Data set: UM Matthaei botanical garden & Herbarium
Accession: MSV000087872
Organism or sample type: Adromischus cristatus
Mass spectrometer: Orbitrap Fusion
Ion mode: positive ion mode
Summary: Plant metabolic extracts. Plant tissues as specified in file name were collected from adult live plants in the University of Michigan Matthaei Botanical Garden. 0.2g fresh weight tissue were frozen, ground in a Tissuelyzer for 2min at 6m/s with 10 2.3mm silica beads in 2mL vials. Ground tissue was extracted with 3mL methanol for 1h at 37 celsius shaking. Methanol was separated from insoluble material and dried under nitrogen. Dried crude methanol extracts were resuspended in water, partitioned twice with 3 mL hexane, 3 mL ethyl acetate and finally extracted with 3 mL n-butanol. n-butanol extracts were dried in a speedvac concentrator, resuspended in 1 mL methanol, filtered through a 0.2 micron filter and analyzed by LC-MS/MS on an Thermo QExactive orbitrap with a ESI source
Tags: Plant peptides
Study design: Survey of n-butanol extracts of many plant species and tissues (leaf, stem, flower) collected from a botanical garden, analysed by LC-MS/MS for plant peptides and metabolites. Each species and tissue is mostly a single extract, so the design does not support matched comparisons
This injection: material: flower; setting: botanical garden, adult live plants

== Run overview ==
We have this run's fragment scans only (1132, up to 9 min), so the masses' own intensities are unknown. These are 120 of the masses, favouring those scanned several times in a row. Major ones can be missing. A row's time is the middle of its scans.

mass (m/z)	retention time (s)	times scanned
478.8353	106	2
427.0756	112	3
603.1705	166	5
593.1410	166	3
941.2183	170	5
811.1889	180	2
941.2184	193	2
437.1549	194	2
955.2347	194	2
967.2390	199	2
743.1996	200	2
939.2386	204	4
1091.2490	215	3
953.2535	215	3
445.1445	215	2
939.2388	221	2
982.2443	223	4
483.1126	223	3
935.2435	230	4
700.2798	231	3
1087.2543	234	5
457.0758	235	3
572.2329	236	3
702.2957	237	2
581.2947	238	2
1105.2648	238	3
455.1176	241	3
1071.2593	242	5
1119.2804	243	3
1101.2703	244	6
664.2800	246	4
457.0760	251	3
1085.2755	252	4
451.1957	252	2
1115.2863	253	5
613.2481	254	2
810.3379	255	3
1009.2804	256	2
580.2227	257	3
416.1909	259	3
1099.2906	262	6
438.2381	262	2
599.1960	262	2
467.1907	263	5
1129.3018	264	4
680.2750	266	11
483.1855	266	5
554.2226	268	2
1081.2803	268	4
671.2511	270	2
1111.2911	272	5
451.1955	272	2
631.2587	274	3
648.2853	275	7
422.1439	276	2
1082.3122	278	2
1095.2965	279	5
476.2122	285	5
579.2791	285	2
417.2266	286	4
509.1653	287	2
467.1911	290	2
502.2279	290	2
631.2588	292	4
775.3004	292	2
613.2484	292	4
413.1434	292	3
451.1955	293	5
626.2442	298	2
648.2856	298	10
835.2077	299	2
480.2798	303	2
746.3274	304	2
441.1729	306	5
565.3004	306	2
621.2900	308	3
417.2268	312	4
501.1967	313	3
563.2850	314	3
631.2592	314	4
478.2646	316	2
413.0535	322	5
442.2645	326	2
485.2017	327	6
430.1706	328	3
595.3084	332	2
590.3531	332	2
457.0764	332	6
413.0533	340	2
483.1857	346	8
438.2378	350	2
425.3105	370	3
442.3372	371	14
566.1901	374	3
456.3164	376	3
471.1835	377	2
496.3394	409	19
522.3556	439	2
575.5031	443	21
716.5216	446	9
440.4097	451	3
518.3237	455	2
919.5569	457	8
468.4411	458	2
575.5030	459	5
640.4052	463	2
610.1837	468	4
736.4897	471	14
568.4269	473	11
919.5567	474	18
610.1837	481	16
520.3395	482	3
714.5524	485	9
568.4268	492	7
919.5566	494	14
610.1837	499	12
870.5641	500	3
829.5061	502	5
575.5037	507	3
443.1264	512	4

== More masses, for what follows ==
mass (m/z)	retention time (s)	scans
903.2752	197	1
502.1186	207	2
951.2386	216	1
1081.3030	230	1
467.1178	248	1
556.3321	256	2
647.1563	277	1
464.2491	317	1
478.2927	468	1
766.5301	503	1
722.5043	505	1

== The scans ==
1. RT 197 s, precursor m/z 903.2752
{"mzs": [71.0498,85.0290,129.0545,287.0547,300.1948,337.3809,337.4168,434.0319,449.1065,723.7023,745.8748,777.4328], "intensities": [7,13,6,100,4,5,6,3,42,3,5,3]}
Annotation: Level 2: C39H50O24 | [M+H]+ | CC1OC(OCC2OC(Oc3c(-c4ccc(O)cc4)oc4cc(OC5OC(CO)C(O)C(O)C5OC5OC(C)C(O)C(O)C5O)cc(O)c4c3=O)C(O)C(O)C2O)C(O)C(O)C1O Regioisomers cannot be ruled out by MS2. Belongs to Phenylpropanoids and polyketides > Flavonoids.
Peak formulas, by exact mass: 71.0498: C4H7O+; 85.0290: C4H5O2+; 129.0545: C6H9O3+; 287.0547: C15H11O6+; 449.1065: C21H21O11+

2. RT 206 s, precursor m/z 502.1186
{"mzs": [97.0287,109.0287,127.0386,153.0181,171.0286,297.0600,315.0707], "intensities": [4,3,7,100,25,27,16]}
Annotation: [M+NH4]+, C20H20O14, O=C(OCC1OC(OC(=O)c2cc(O)c(O)c(O)c2)C(O)C(O)C1O)c1cc(O)c(O)c(O)c1, [3,4,5-trihydroxy-6-(3,4,5-trihydroxybenzoyl)oxyoxan-2-yl]methyl 3,4,5-trihydroxybenzoate [level 2] A positional isomer or stereoisomer could give the same spectrum. Compound class: Phenylpropanoids and polyketides / Tannins.
Peak formulas, by exact mass: 97.0287: C5H5O2+; 109.0287: C6H5O2+; 127.0386: C6H7O3+; 153.0181: C7H5O4+; 171.0286: C7H7O5+; 297.0600: C13H13O8+; 315.0707: C13H15O9+

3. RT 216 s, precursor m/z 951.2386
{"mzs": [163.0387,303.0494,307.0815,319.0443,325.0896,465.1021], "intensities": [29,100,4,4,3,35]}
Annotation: Tentatively O=C(C=Cc1ccc(O)c(O)c1)OCC1OC(OC2C(Oc3c(-c4ccc(O)c(O)c4)oc4cc(OC5OC(CO)C(O)C(O)C5O)cc(O)c4c3=O)OC(CO)C(O)C2O)C(O)C(O)C1O or a related isomer (C42H46O25, [M+H]+).
Peak formulas, by exact mass: 163.0387: C9H7O3+; 303.0494: C15H11O7+; 319.0443: C15H11O8+; 465.1021: C21H21O12+
Chance of each structure for C42H46O25 [M+H]+: O=C(C=Cc1ccc(O)c(O)c1)OCC1OC(OC2C(Oc3c(-c4ccc(O)c(O)c4)oc4cc(OC5OC(CO)C(O)C(O)C5O)cc(O)c4c3=O)OC(CO)C(O)C2O)C(O)C(O)C1O, p=0.16; Quercetin 3-(2-caffeoylsophoroside) 7-glucoside, O=C(C=Cc1ccc(O)c(O)c1)OC1C(OC2C(Oc3c(-c4ccc(O)c(O)c4)oc4cc(OC5OC(CO)C(O)C(O)C5O)cc(O)c4c3=O)OC(CO)C(O)C2O)OC(CO)C(O)C1O, p=0.08; O=C(C=Cc1ccc(O)c(O)c1)OCC1OC(Oc2c(-c3ccc(O)c(O)c3)oc3cc(OC4OC(CO)C(O)C(O)C4O)cc(O)c3c2=O)C(OC2OC(CO)C(O)C(O)C2O)C(O)C1O (in silico), p=0.04; something else, p=0.72

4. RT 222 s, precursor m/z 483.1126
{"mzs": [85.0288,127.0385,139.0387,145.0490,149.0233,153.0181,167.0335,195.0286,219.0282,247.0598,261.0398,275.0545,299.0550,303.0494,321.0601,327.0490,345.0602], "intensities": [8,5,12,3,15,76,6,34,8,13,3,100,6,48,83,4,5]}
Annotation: Tentatively O=C1c2c(O)cc(OC3OC(CO)C(O)C(O)C3O)cc2OC(c2cc(O)c(O)c(O)c2)C1O or a related isomer (C21H22O13, [M+H]+).
Peak formulas, by exact mass: 85.0288: C4H5O2+; 127.0385: C6H7O3+; 139.0387: C7H7O3+; 149.0233: C8H5O3+; 153.0181: C7H5O4+; 167.0335: C8H7O4+; 195.0286: C9H7O5+; 219.0282: C11H7O5+; 247.0598: C13H11O5+; 275.0545: C14H11O6+; 299.0550: C16H11O6+; 303.0494: C15H11O7+; 321.0601: C15H13O8+; 345.0602: C17H13O8+

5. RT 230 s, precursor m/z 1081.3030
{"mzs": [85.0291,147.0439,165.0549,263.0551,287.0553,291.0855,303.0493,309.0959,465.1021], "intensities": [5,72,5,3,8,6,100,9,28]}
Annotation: Tentatively CC1OC(OCC2OC(Oc3c(-c4ccc(O)c(O)c4)oc4cc(OC5OC(CO)C(O)C(O)C5O)cc(O)c4c3=O)C(OC3OC(COC(=O)C=Cc4ccc(O)cc4)C(O)C(O)C3O)C(O)C2O)C(O)C(O)C1O or a related isomer (C48H56O28, [M+H]+). Likely class: Flavonoids.
Peak formulas, by exact mass: 85.0291: C4H5O2+; 147.0439: C9H7O2+; 165.0549: C9H9O3+; 287.0553: C15H11O6+; 291.0855: C15H15O6+; 303.0493: C15H11O7+; 309.0959: C15H17O7+; 465.1021: C21H21O12+

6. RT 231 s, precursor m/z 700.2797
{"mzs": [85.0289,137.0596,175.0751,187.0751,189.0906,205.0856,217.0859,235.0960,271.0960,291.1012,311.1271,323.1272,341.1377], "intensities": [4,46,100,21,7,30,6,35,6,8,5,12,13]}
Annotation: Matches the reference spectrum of Pinoresinol diglucoside. Formula C32H42O16, ion [M+NH4]+, structure COc1cc(C2OCC3C(c4ccc(OC5OC(CO)C(O)C(O)C5O)c(OC)c4)OCC23)ccc1OC1OC(CO)C(O)C(O)C1O. A positional isomer or stereoisomer could give the same spectrum.
Peak formulas, by exact mass: 85.0289: C4H5O2+; 137.0596: C8H9O2+; 175.0751: C11H11O2+; 187.0751: C12H11O2+; 189.0906: C12H13O2+; 205.0856: C12H13O3+; 217.0859: C13H13O3+; 235.0960: C13H15O4+; 271.0960: C16H15O4+; 291.1012: C19H15O3+; 311.1271: C19H19O4+; 323.1272: C20H19O4+; 341.1377: C20H21O5+

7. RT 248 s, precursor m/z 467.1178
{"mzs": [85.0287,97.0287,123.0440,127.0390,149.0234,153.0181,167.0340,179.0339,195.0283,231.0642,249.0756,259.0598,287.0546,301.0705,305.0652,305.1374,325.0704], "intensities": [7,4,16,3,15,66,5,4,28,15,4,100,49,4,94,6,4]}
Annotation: Putatively Taxifolin 7-glucoside (C21H22O12, [M+H]+): O=C1c2c(O)cc(OC3OC(CO)C(O)C(O)C3O)cc2OC(c2ccc(O)c(O)c2)C1O Isomers are not excluded. (Flavonoids).
Peak formulas, by exact mass: 123.0440: C7H7O2+; 149.0234: C8H5O3+; 153.0181: C7H5O4+; 195.0283: C9H7O5+; 259.0598: C14H11O5+; 287.0546: C15H11O6+; 305.0652: C15H13O7+

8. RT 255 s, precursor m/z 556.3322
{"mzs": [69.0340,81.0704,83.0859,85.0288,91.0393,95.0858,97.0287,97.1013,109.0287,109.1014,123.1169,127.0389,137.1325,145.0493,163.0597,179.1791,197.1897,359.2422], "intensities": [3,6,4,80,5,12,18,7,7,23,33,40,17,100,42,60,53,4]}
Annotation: Tentatively CC(CCC1C(C)CC(OC2OC(CO)C(O)C(O)C2O)CC1(C)C)OC1OC(CO)C(O)C(O)C1O or a related isomer (C25H46O12, [M+NH4]+).
Peak formulas, by exact mass: 81.0704: C6H9+; 85.0288: C4H5O2+; 91.0393: C3H7O3+; 95.0858: C7H11+; 97.0287: C5H5O2+; 97.1013: C7H13+; 109.0287: C6H5O2+; 109.1014: C8H13+; 123.1169: C9H15+; 127.0389: C6H7O3+; 137.1325: C10H17+; 145.0493: C6H9O4+; 163.0597: C6H11O5+; 179.1791: C13H23+; 197.1897: C13H25O+

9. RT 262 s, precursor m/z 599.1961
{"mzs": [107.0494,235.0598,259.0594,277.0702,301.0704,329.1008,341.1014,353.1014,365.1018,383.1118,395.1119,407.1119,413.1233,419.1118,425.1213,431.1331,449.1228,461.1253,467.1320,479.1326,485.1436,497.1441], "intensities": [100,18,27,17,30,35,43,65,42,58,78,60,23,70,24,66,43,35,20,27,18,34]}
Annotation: Likely Phloretin + C-Hex, C-Hex, O=C(CCc1ccc(O)cc1)c1c(O)c(C2OC(CO)C(O)C(O)C2O)c(O)c(C2OC(CO)C(O)C(O)C2O)c1O (C27H34O15, [M+H]+). Likely class: Linear 1,3-diarylpropanoids.
Peak formulas, by exact mass: 107.0494: C7H7O+ hydroxybenzyl; 235.0598: C12H11O5+; 259.0594: C14H11O5+; 277.0702: C14H13O6+; 301.0704: C16H13O6+; 341.1014: C19H17O6+; 419.1118: C24H19O7+; 431.1331: C22H23O9+; 449.1228: C25H21O8+; 479.1326: C26H23O9+; 485.1436: C25H25O10+; 497.1441: C26H25O10+
Chance of each structure for C27H34O15 [M+H]+: Phloretin + C-Hex, C-Hex, O=C(CCc1ccc(O)cc1)c1c(O)c(C2OC(CO)C(O)C(O)C2O)c(O)c(C2OC(CO)C(O)C(O)C2O)c1O, p=0.75; O=C(CCc1cc(C2OC(CO)C(O)C(O)C2O)c(O)c(C2OC(CO)C(O)C(O)C2O)c1)c1c(O)cc(O)cc1O, p=0.04; something else, p=0.21

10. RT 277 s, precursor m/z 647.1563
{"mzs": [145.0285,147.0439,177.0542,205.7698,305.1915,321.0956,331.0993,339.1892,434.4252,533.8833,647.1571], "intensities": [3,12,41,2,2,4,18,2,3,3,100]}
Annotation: Tentatively COc1c(-c2ccc(O)c(O)c2)oc2cc(OC3OC(COC4OC(C)C(O)C(O)C4O)C(O)C(O)C3O)cc(O)c2c1=O or a related isomer (C28H32O16, [M+Na]+). Likely class: Flavonoids.
Peak formulas, by exact mass: 145.0285: C9H5O2+; 147.0439: C9H7O2+; 177.0542: C10H9O3+; 331.0993: C12H20NaO9+; 647.1571: C28H32NaO16+ precursor

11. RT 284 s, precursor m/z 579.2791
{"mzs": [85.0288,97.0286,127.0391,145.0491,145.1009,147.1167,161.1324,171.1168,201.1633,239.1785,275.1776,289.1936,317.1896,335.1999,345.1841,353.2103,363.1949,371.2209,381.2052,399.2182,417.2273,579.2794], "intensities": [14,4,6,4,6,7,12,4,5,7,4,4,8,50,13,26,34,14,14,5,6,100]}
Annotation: Likely Hellebrigenin glucoside, CC12CCC3C(CCC4(O)CC(OC5OC(CO)C(O)C(O)C5O)CCC34C=O)C1(O)CCC2c1ccc(=O)oc1 or a close isomer (C30H42O11, [M+H]+). Likely class: Steroids and steroid derivatives.
Peak formulas, by exact mass: 85.0288: C4H5O2+; 97.0286: C5H5O2+; 127.0391: C6H7O3+; 145.0491: C6H9O4+; 145.1009: C11H13+; 147.1167: C11H15+; 161.1324: C12H17+; 171.1168: C13H15+; 201.1633: C15H21+; 239.1785: C18H23+; 317.1896: C23H25O+; 335.1999: C23H27O2+; 353.2103: C23H29O3+; 371.2209: C23H31O4+; 381.2052: C24H29O4+; 417.2273: C24H33O6+; 579.2794: C30H43O11+ precursor
Chance of each structure for C30H42O11 [M+H]+: Hellebrigenin glucoside, CC12CCC3C(CCC4(O)CC(OC5OC(CO)C(O)C(O)C5O)CCC34C=O)C1(O)CCC2c1ccc(=O)oc1, p=0.18; CC12CCC3C(CCC4CC(OC5OC(CO)C(O)C(O)C5O)CCC43C=O)C1(O)CC(O)C2c1ccc(=O)oc1, p=0.04; something else, p=0.78

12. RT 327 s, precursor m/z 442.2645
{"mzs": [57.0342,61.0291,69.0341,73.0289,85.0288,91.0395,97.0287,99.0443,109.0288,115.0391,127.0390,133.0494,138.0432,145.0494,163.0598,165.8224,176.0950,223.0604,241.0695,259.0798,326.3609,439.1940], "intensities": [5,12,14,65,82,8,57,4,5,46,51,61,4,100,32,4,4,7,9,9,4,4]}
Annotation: 2-octoxy-6-[[(2S,3R,4S,5R)-3,4,5-trihydroxyoxan-2-yl]oxymethyl]oxane-3,4,5-triol, C19H36O10, [M+NH4]+, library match (level 2). SMILES CCCCCCCCOC1OC(COC2OCC(O)C(O)C2O)C(O)C(O)C1O Stereochemistry is not determined.
Peak formulas, by exact mass: 57.0342: C3H5O+; 61.0291: C2H5O2+; 69.0341: C4H5O+; 73.0289: C3H5O2+; 85.0288: C4H5O2+; 91.0395: C3H7O3+; 97.0287: C5H5O2+; 99.0443: C5H7O2+; 109.0288: C6H5O2+; 115.0391: C5H7O3+; 127.0390: C6H7O3+; 133.0494: C5H9O4+; 145.0494: C6H9O4+; 163.0598: C6H11O5+; 223.0604: C11H11O5+

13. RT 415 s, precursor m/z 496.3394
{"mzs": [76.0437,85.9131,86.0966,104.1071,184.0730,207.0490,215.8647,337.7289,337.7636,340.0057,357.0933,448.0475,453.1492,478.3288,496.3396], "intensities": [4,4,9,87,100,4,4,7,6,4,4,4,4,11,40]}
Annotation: [M+H]+ of LPC 16:0, C24H50NO7P (rule-based lipid annotation). Branching and the place of the chain on the backbone are not determined.
Peak formulas, by exact mass: 86.0966: C5H12N+; 104.1071: C5H14NO+; 184.0730: C5H15NO4P+; 478.3288: C24H49NO6P+ (loss of H2O); 496.3396: C24H51NO7P+ precursor

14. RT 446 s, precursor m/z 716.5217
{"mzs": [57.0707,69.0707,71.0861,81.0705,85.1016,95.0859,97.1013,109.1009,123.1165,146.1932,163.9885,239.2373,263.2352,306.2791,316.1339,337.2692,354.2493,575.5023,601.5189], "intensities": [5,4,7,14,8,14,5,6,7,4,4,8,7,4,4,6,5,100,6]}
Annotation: Fragments are those of a phosphatidylethanolamine. Mass fits PE 34:2, C39H74NO8P, as [M+H]+. Sum composition; the individual chains are not resolved.
Peak formulas, by exact mass: 57.0707: C4H9+; 69.0707: C5H9+; 71.0861: C5H11+; 81.0705: C6H9+; 85.1016: C6H13+; 95.0859: C7H11+; 97.1013: C7H13+; 109.1009: C8H13+; 123.1165: C9H15+; 239.2373: C16H31O+; 306.2791: C20H36NO+; 575.5023: C37H67O4+

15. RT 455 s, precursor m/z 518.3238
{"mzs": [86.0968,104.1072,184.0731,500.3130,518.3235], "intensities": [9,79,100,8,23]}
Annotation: LPC 18:3, C26H48NO7P, [M+H]+; lysophosphatidylcholine by its class-specific fragments.
Peak formulas, by exact mass: 86.0968: C5H12N+; 104.1072: C5H14NO+; 184.0731: C5H15NO4P+; 500.3130: C26H47NO6P+ (loss of H2O); 518.3235: C26H49NO7P+ precursor

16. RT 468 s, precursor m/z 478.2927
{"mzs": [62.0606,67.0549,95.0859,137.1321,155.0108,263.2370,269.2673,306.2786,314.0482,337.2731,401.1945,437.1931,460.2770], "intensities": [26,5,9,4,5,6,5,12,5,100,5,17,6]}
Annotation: Fragments are those of a lysophosphatidylethanolamine. Mass fits LPE 18:2, C23H44NO7P, as [M+H]+. Double-bond position and branching are not determined.
Peak formulas, by exact mass: 62.0606: C2H8NO+; 67.0549: C5H7+; 95.0859: C7H11+; 137.1321: C10H17+; 155.0108: C3H8O5P+; 263.2370: C18H31O+; 306.2786: C20H36NO+; 337.2731: C21H37O3+

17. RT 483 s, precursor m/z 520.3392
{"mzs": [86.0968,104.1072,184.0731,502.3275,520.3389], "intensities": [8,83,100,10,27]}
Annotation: Lipid: LPC 18:2 (C26H50NO7P, [M+H]+).
Peak formulas, by exact mass: 86.0968: C5H12N+; 104.1072: C5H14NO+; 184.0731: C5H15NO4P+; 520.3389: C26H51NO7P+ precursor

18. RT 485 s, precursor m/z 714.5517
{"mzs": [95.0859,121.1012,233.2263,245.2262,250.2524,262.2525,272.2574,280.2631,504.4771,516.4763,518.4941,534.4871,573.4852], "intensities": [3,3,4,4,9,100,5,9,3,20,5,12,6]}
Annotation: Tentatively the lipid HexCer 34:2;O3 (C40H75NO9, [M+H]+).
Peak formulas, by exact mass: 233.2263: C17H29+; 250.2524: C17H32N+; 262.2525: C18H32N+; 280.2631: C18H34NO+; 516.4763: C34H62NO2+; 518.4941: C34H64NO2+; 534.4871: C34H64NO3+

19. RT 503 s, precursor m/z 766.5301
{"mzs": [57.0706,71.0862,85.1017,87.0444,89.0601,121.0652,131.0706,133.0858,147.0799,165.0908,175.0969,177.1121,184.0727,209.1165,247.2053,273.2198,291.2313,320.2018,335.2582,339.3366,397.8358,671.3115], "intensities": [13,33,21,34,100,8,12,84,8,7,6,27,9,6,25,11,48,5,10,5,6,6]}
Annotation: Tentatively CCCCCCCCCc1ccc(OCCOCCOCCOCCOCCOCCOCCOCCOCCOCCOCCOCCO)cc1 or a related isomer (C39H72O13, [M+NH4]+). Likely class: Phenol ethers.
Peak formulas, by exact mass: 57.0706: C4H9+; 71.0862: C5H11+; 85.1017: C6H13+; 87.0444: C4H7O2+; 89.0601: C4H9O2+; 121.0652: C8H9O+; 131.0706: C6H11O3+; 133.0858: C6H13O3+; 147.0799: C10H11O+; 165.0908: C10H13O2+; 175.0969: C8H15O4+; 177.1121: C8H17O4+; 209.1165: C12H17O3+; 247.2053: C17H27O+; 291.2313: C19H31O2+; 320.2018: C22H26NO+; 335.2582: C21H35O3+
Chance of each structure for C39H72O13 [M+NH4]+: CCCCCCCCCc1ccc(OCCOCCOCCOCCOCCOCCOCCOCCOCCOCCOCCOCCO)cc1, p=0.34; CCCCCCC(C)(C)c1ccc(OCCOCCOCCOCCOCCOCCOCCOCCOCCOCCOCCOCCO)cc1, p=0.10; CCC(C)CCC(CC)c1ccc(OCCOCCOCCOCCOCCOCCOCCOCCOCCOCCOCCOCCO)cc1, p=0.06; CCCCC(CCCC)c1ccc(OCCOCCOCCOCCOCCOCCOCCOCCOCCOCCOCCOCCO)cc1, p=0.03; something else, p=0.47

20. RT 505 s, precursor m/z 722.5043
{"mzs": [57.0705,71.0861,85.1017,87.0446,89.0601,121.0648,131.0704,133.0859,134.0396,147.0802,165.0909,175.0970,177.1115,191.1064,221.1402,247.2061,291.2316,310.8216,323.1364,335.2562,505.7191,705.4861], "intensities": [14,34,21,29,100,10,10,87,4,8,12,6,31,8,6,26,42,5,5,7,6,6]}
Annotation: Tentatively CCCCCCCCCc1ccc(OCCOCCOCCOCCOCCOCCOCCOCCOCCOCCOCCO)cc1 or a related isomer (C37H68O12, [M+NH4]+). Likely class: Phenol ethers.
Peak formulas, by exact mass: 57.0705: C4H9+; 71.0861: C5H11+; 85.1017: C6H13+; 87.0446: C4H7O2+; 89.0601: C4H9O2+; 121.0648: C8H9O+; 131.0704: C6H11O3+; 133.0859: C6H13O3+; 147.0802: C10H11O+; 165.0909: C10H13O2+; 175.0970: C8H15O4+; 177.1115: C8H17O4+; 191.1064: C12H15O2+; 247.2061: C17H27O+; 291.2316: C19H31O2+
Chance of each structure for C37H68O12 [M+NH4]+: CCCCCCCCCc1ccc(OCCOCCOCCOCCOCCOCCOCCOCCOCCOCCOCCO)cc1, p=0.37; CCCCCCC(C)(C)c1ccc(OCCOCCOCCOCCOCCOCCOCCOCCOCCOCCOCCO)cc1, p=0.11; CCC(C)CCC(CC)c1ccc(OCCOCCOCCOCCOCCOCCOCCOCCOCCOCCOCCO)cc1, p=0.06; something else, p=0.46

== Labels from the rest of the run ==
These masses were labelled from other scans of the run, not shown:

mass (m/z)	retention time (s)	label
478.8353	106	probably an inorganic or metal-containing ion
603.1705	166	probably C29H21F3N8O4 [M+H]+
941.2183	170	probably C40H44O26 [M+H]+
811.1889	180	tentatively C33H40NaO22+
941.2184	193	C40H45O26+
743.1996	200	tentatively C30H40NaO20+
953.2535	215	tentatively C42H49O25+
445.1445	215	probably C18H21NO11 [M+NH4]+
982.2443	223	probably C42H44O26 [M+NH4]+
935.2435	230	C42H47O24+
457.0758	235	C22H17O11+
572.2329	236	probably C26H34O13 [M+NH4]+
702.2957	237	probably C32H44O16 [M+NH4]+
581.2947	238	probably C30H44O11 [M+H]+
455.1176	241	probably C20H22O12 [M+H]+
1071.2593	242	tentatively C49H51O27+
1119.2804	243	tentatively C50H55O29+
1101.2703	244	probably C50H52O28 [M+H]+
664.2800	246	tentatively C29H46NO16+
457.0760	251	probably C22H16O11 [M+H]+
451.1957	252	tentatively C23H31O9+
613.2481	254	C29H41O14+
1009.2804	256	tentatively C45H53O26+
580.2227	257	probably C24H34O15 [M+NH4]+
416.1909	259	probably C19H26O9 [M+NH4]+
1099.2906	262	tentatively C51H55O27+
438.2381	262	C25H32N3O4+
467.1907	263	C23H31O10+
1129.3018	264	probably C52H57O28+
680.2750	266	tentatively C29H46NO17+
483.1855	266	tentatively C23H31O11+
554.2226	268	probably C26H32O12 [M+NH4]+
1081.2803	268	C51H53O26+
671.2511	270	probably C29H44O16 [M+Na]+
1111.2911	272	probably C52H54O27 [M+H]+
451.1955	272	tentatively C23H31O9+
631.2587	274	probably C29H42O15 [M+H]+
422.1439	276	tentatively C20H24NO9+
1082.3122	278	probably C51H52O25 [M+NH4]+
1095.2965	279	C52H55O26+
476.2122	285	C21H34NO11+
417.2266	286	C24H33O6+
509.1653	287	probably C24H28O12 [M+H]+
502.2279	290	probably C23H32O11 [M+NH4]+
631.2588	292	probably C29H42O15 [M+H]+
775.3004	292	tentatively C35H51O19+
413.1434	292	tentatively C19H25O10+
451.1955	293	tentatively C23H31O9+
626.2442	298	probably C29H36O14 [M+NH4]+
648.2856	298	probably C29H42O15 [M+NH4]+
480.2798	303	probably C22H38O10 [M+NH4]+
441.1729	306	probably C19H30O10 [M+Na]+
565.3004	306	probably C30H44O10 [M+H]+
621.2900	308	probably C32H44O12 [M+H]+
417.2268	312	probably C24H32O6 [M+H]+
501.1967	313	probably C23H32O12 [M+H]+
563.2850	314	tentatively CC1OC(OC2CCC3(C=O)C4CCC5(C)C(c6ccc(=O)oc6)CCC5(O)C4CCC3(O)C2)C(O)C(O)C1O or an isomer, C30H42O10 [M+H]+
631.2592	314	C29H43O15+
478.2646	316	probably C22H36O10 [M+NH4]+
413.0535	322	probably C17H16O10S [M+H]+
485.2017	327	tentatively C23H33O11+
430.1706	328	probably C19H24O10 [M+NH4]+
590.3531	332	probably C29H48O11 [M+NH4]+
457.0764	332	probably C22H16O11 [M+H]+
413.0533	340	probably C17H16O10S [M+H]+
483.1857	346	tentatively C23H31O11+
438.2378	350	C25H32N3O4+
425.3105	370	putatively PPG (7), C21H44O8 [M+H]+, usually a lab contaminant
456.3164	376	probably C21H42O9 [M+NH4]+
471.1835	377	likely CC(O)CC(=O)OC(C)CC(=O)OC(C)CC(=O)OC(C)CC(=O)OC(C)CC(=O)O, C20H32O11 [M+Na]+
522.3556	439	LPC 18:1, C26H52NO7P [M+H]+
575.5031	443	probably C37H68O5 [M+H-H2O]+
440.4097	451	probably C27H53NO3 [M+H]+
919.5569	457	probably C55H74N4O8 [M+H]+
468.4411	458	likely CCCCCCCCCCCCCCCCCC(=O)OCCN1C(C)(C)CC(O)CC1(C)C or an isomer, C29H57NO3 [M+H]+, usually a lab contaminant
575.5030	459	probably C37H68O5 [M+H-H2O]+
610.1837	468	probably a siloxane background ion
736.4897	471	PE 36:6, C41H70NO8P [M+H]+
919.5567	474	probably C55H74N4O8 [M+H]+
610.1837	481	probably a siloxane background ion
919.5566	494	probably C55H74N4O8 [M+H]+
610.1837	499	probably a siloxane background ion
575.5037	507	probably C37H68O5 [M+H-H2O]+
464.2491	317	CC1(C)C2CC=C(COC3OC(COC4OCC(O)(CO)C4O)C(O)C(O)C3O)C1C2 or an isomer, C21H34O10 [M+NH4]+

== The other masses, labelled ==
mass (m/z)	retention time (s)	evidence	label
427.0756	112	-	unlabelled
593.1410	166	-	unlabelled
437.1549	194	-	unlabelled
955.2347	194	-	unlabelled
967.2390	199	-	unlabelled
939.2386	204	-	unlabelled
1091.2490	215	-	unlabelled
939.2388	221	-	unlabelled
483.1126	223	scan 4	tentatively O=C1c2c(O)cc(OC3OC(CO)C(O)C(O)C3O)cc2OC(c2cc(O)c(O)c(O)c2)C1O or an isomer, C21H22O13 [M+H]+
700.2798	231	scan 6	putatively Pinoresinol diglucoside or an isomer, C32H42O16 [M+NH4]+
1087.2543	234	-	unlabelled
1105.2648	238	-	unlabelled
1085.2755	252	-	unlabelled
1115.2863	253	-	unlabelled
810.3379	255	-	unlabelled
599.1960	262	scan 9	likely Phloretin + C-Hex, C-Hex, C27H34O15 [M+H]+
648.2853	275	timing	probably [M+NH4]+ of the molecule that gives 631.2587 (C29H42O15)
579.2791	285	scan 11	likely Hellebrigenin glucoside or an isomer, C30H42O11 [M+H]+
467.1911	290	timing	probably [M+H-H2O]+ of the molecule that gives 502.2279 (C23H32O11)
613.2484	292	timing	probably [M+H-H2O]+ of the molecule that gives 631.2588 (C29H42O15)
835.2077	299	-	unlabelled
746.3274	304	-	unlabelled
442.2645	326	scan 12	putatively 2-octoxy-6-[[(2S,3R,4S,5R)-3,4,5-trihydroxyoxan-2-yl]oxymethyl]oxane-3,4,5-triol or an isomer, C19H36O10 [M+NH4]+
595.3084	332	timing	probably [M+Na]+ of the molecule that gives 590.3531 (C29H48O11)
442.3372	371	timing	probably [M+NH4]+ of the molecule that gives 425.3105 (putatively PPG (7)), usually a lab contaminant
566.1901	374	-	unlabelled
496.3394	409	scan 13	LPC 16:0, C24H50NO7P [M+H]+
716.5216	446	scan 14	PE 34:2, C39H74NO8P [M+H]+
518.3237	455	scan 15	LPC 18:3, C26H48NO7P [M+H]+
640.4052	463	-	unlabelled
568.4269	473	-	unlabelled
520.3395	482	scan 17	LPC 18:2, C26H50NO7P [M+H]+
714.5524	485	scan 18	tentatively HexCer 34:2;O3, C40H75NO9 [M+H]+
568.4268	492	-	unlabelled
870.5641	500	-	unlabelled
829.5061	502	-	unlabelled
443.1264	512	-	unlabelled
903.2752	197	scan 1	putatively CC1OC(OCC2OC(Oc3c(-c4ccc(O)cc4)oc4cc(OC5OC(CO)C(O)C(O)C5OC5OC(C)C(O)C(O)C5O)cc(O)c4c3=O)C(O)C(O)C2O)C(O)C(O)C1O or an isomer, C39H50O24 [M+H]+
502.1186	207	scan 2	putatively [3,4,5-trihydroxy-6-(3,4,5-trihydroxybenzoyl)oxyoxan-2-yl]methyl 3,4,5-trihydroxybenzoate or an isomer, C20H20O14 [M+NH4]+
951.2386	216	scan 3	tentatively O=C(C=Cc1ccc(O)c(O)c1)OCC1OC(OC2C(Oc3c(-c4ccc(O)c(O)c4)oc4cc(OC5OC(CO)C(O)C(O)C5O)cc(O)c4c3=O)OC(CO)C(O)C2O)C(O)C(O)C1O or an isomer, C42H46O25 [M+H]+
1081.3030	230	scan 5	tentatively CC1OC(OCC2OC(Oc3c(-c4ccc(O)c(O)c4)oc4cc(OC5OC(CO)C(O)C(O)C5O)cc(O)c4c3=O)C(OC3OC(COC(=O)C=Cc4ccc(O)cc4)C(O)C(O)C3O)C(O)C2O)C(O)C(O)C1O or an isomer, C48H56O28 [M+H]+
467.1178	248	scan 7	putatively Taxifolin 7-glucoside or an isomer, C21H22O12 [M+H]+
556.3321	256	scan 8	tentatively CC(CCC1C(C)CC(OC2OC(CO)C(O)C(O)C2O)CC1(C)C)OC1OC(CO)C(O)C(O)C1O or an isomer, C25H46O12 [M+NH4]+
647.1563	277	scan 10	tentatively COc1c(-c2ccc(O)c(O)c2)oc2cc(OC3OC(COC4OC(C)C(O)C(O)C4O)C(O)C(O)C3O)cc(O)c2c1=O or an isomer, C28H32O16 [M+Na]+
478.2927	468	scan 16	LPE 18:2, C23H44NO7P [M+H]+
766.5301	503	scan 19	tentatively CCCCCCCCCc1ccc(OCCOCCOCCOCCOCCOCCOCCOCCOCCOCCOCCOCCO)cc1 or an isomer, C39H72O13 [M+NH4]+, usually a lab contaminant
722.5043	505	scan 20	tentatively CCCCCCCCCc1ccc(OCCOCCOCCOCCOCCOCCOCCOCCOCCOCCOCCO)cc1 or an isomer, C37H68O12 [M+NH4]+, usually a lab contaminant

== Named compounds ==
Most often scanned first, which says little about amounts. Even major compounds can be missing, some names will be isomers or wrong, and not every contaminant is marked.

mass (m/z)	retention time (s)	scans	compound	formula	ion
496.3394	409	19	LPC 16:0	C24H50NO7P	[M+H]+
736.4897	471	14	PE 36:6	C41H70NO8P	[M+H]+
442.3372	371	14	putatively PPG (7), usually a lab contaminant	C21H44O8	probably [M+NH4]+
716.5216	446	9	PE 34:2	C39H74NO8P	[M+H]+
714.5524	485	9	tentatively HexCer 34:2;O3	C40H75NO9	[M+H]+
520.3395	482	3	LPC 18:2	C26H50NO7P	[M+H]+
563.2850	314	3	tentatively CC1OC(OC2CCC3(C=O)C4CCC5(C)C(c6ccc(=O)oc6)CCC5(O)C4CCC3(O)C2)C(O)C(O)C1O or an isomer	C30H42O10	[M+H]+
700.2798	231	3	putatively Pinoresinol diglucoside or an isomer	C32H42O16	[M+NH4]+
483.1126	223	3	tentatively O=C1c2c(O)cc(OC3OC(CO)C(O)C(O)C3O)cc2OC(c2cc(O)c(O)c(O)c2)C1O or an isomer	C21H22O13	[M+H]+
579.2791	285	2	likely Hellebrigenin glucoside or an isomer	C30H42O11	[M+H]+
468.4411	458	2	likely CCCCCCCCCCCCCCCCCC(=O)OCCN1C(C)(C)CC(O)CC1(C)C or an isomer, usually a lab contaminant	C29H57NO3	[M+H]+
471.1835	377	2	likely CC(O)CC(=O)OC(C)CC(=O)OC(C)CC(=O)OC(C)CC(=O)OC(C)CC(=O)O	C20H32O11	[M+Na]+
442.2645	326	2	putatively 2-octoxy-6-[[(2S,3R,4S,5R)-3,4,5-trihydroxyoxan-2-yl]oxymethyl]oxane-3,4,5-triol or an isomer	C19H36O10	[M+NH4]+
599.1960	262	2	likely Phloretin + C-Hex, C-Hex	C27H34O15	[M+H]+
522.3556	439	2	LPC 18:1	C26H52NO7P	[M+H]+
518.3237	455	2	LPC 18:3	C26H48NO7P	[M+H]+
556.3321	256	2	tentatively CC(CCC1C(C)CC(OC2OC(CO)C(O)C(O)C2O)CC1(C)C)OC1OC(CO)C(O)C(O)C1O or an isomer	C25H46O12	[M+NH4]+
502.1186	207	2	putatively [3,4,5-trihydroxy-6-(3,4,5-trihydroxybenzoyl)oxyoxan-2-yl]methyl 3,4,5-trihydroxybenzoate or an isomer	C20H20O14	[M+NH4]+
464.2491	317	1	CC1(C)C2CC=C(COC3OC(COC4OCC(O)(CO)C4O)C(O)C(O)C3O)C1C2 or an isomer	C21H34O10	[M+NH4]+
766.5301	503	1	tentatively CCCCCCCCCc1ccc(OCCOCCOCCOCCOCCOCCOCCOCCOCCOCCOCCOCCO)cc1 or an isomer, usually a lab contaminant	C39H72O13	[M+NH4]+
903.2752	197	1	putatively CC1OC(OCC2OC(Oc3c(-c4ccc(O)cc4)oc4cc(OC5OC(CO)C(O)C(O)C5OC5OC(C)C(O)C(O)C5O)cc(O)c4c3=O)C(O)C(O)C2O)C(O)C(O)C1O or an isomer	C39H50O24	[M+H]+
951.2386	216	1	tentatively O=C(C=Cc1ccc(O)c(O)c1)OCC1OC(OC2C(Oc3c(-c4ccc(O)c(O)c4)oc4cc(OC5OC(CO)C(O)C(O)C5O)cc(O)c4c3=O)OC(CO)C(O)C2O)C(O)C(O)C1O or an isomer	C42H46O25	[M+H]+
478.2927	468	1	LPE 18:2	C23H44NO7P	[M+H]+
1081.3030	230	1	tentatively CC1OC(OCC2OC(Oc3c(-c4ccc(O)c(O)c4)oc4cc(OC5OC(CO)C(O)C(O)C5O)cc(O)c4c3=O)C(OC3OC(COC(=O)C=Cc4ccc(O)cc4)C(O)C(O)C3O)C(O)C2O)C(O)C(O)C1O or an isomer	C48H56O28	[M+H]+
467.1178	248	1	putatively Taxifolin 7-glucoside or an isomer	C21H22O12	[M+H]+
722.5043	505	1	tentatively CCCCCCCCCc1ccc(OCCOCCOCCOCCOCCOCCOCCOCCOCCOCCOCCO)cc1 or an isomer, usually a lab contaminant	C37H68O12	[M+NH4]+
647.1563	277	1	tentatively COc1c(-c2ccc(O)c(O)c2)oc2cc(OC3OC(COC4OC(C)C(O)C(O)C4O)C(O)C(O)C3O)cc(O)c2c1=O or an isomer	C28H32O16	[M+Na]+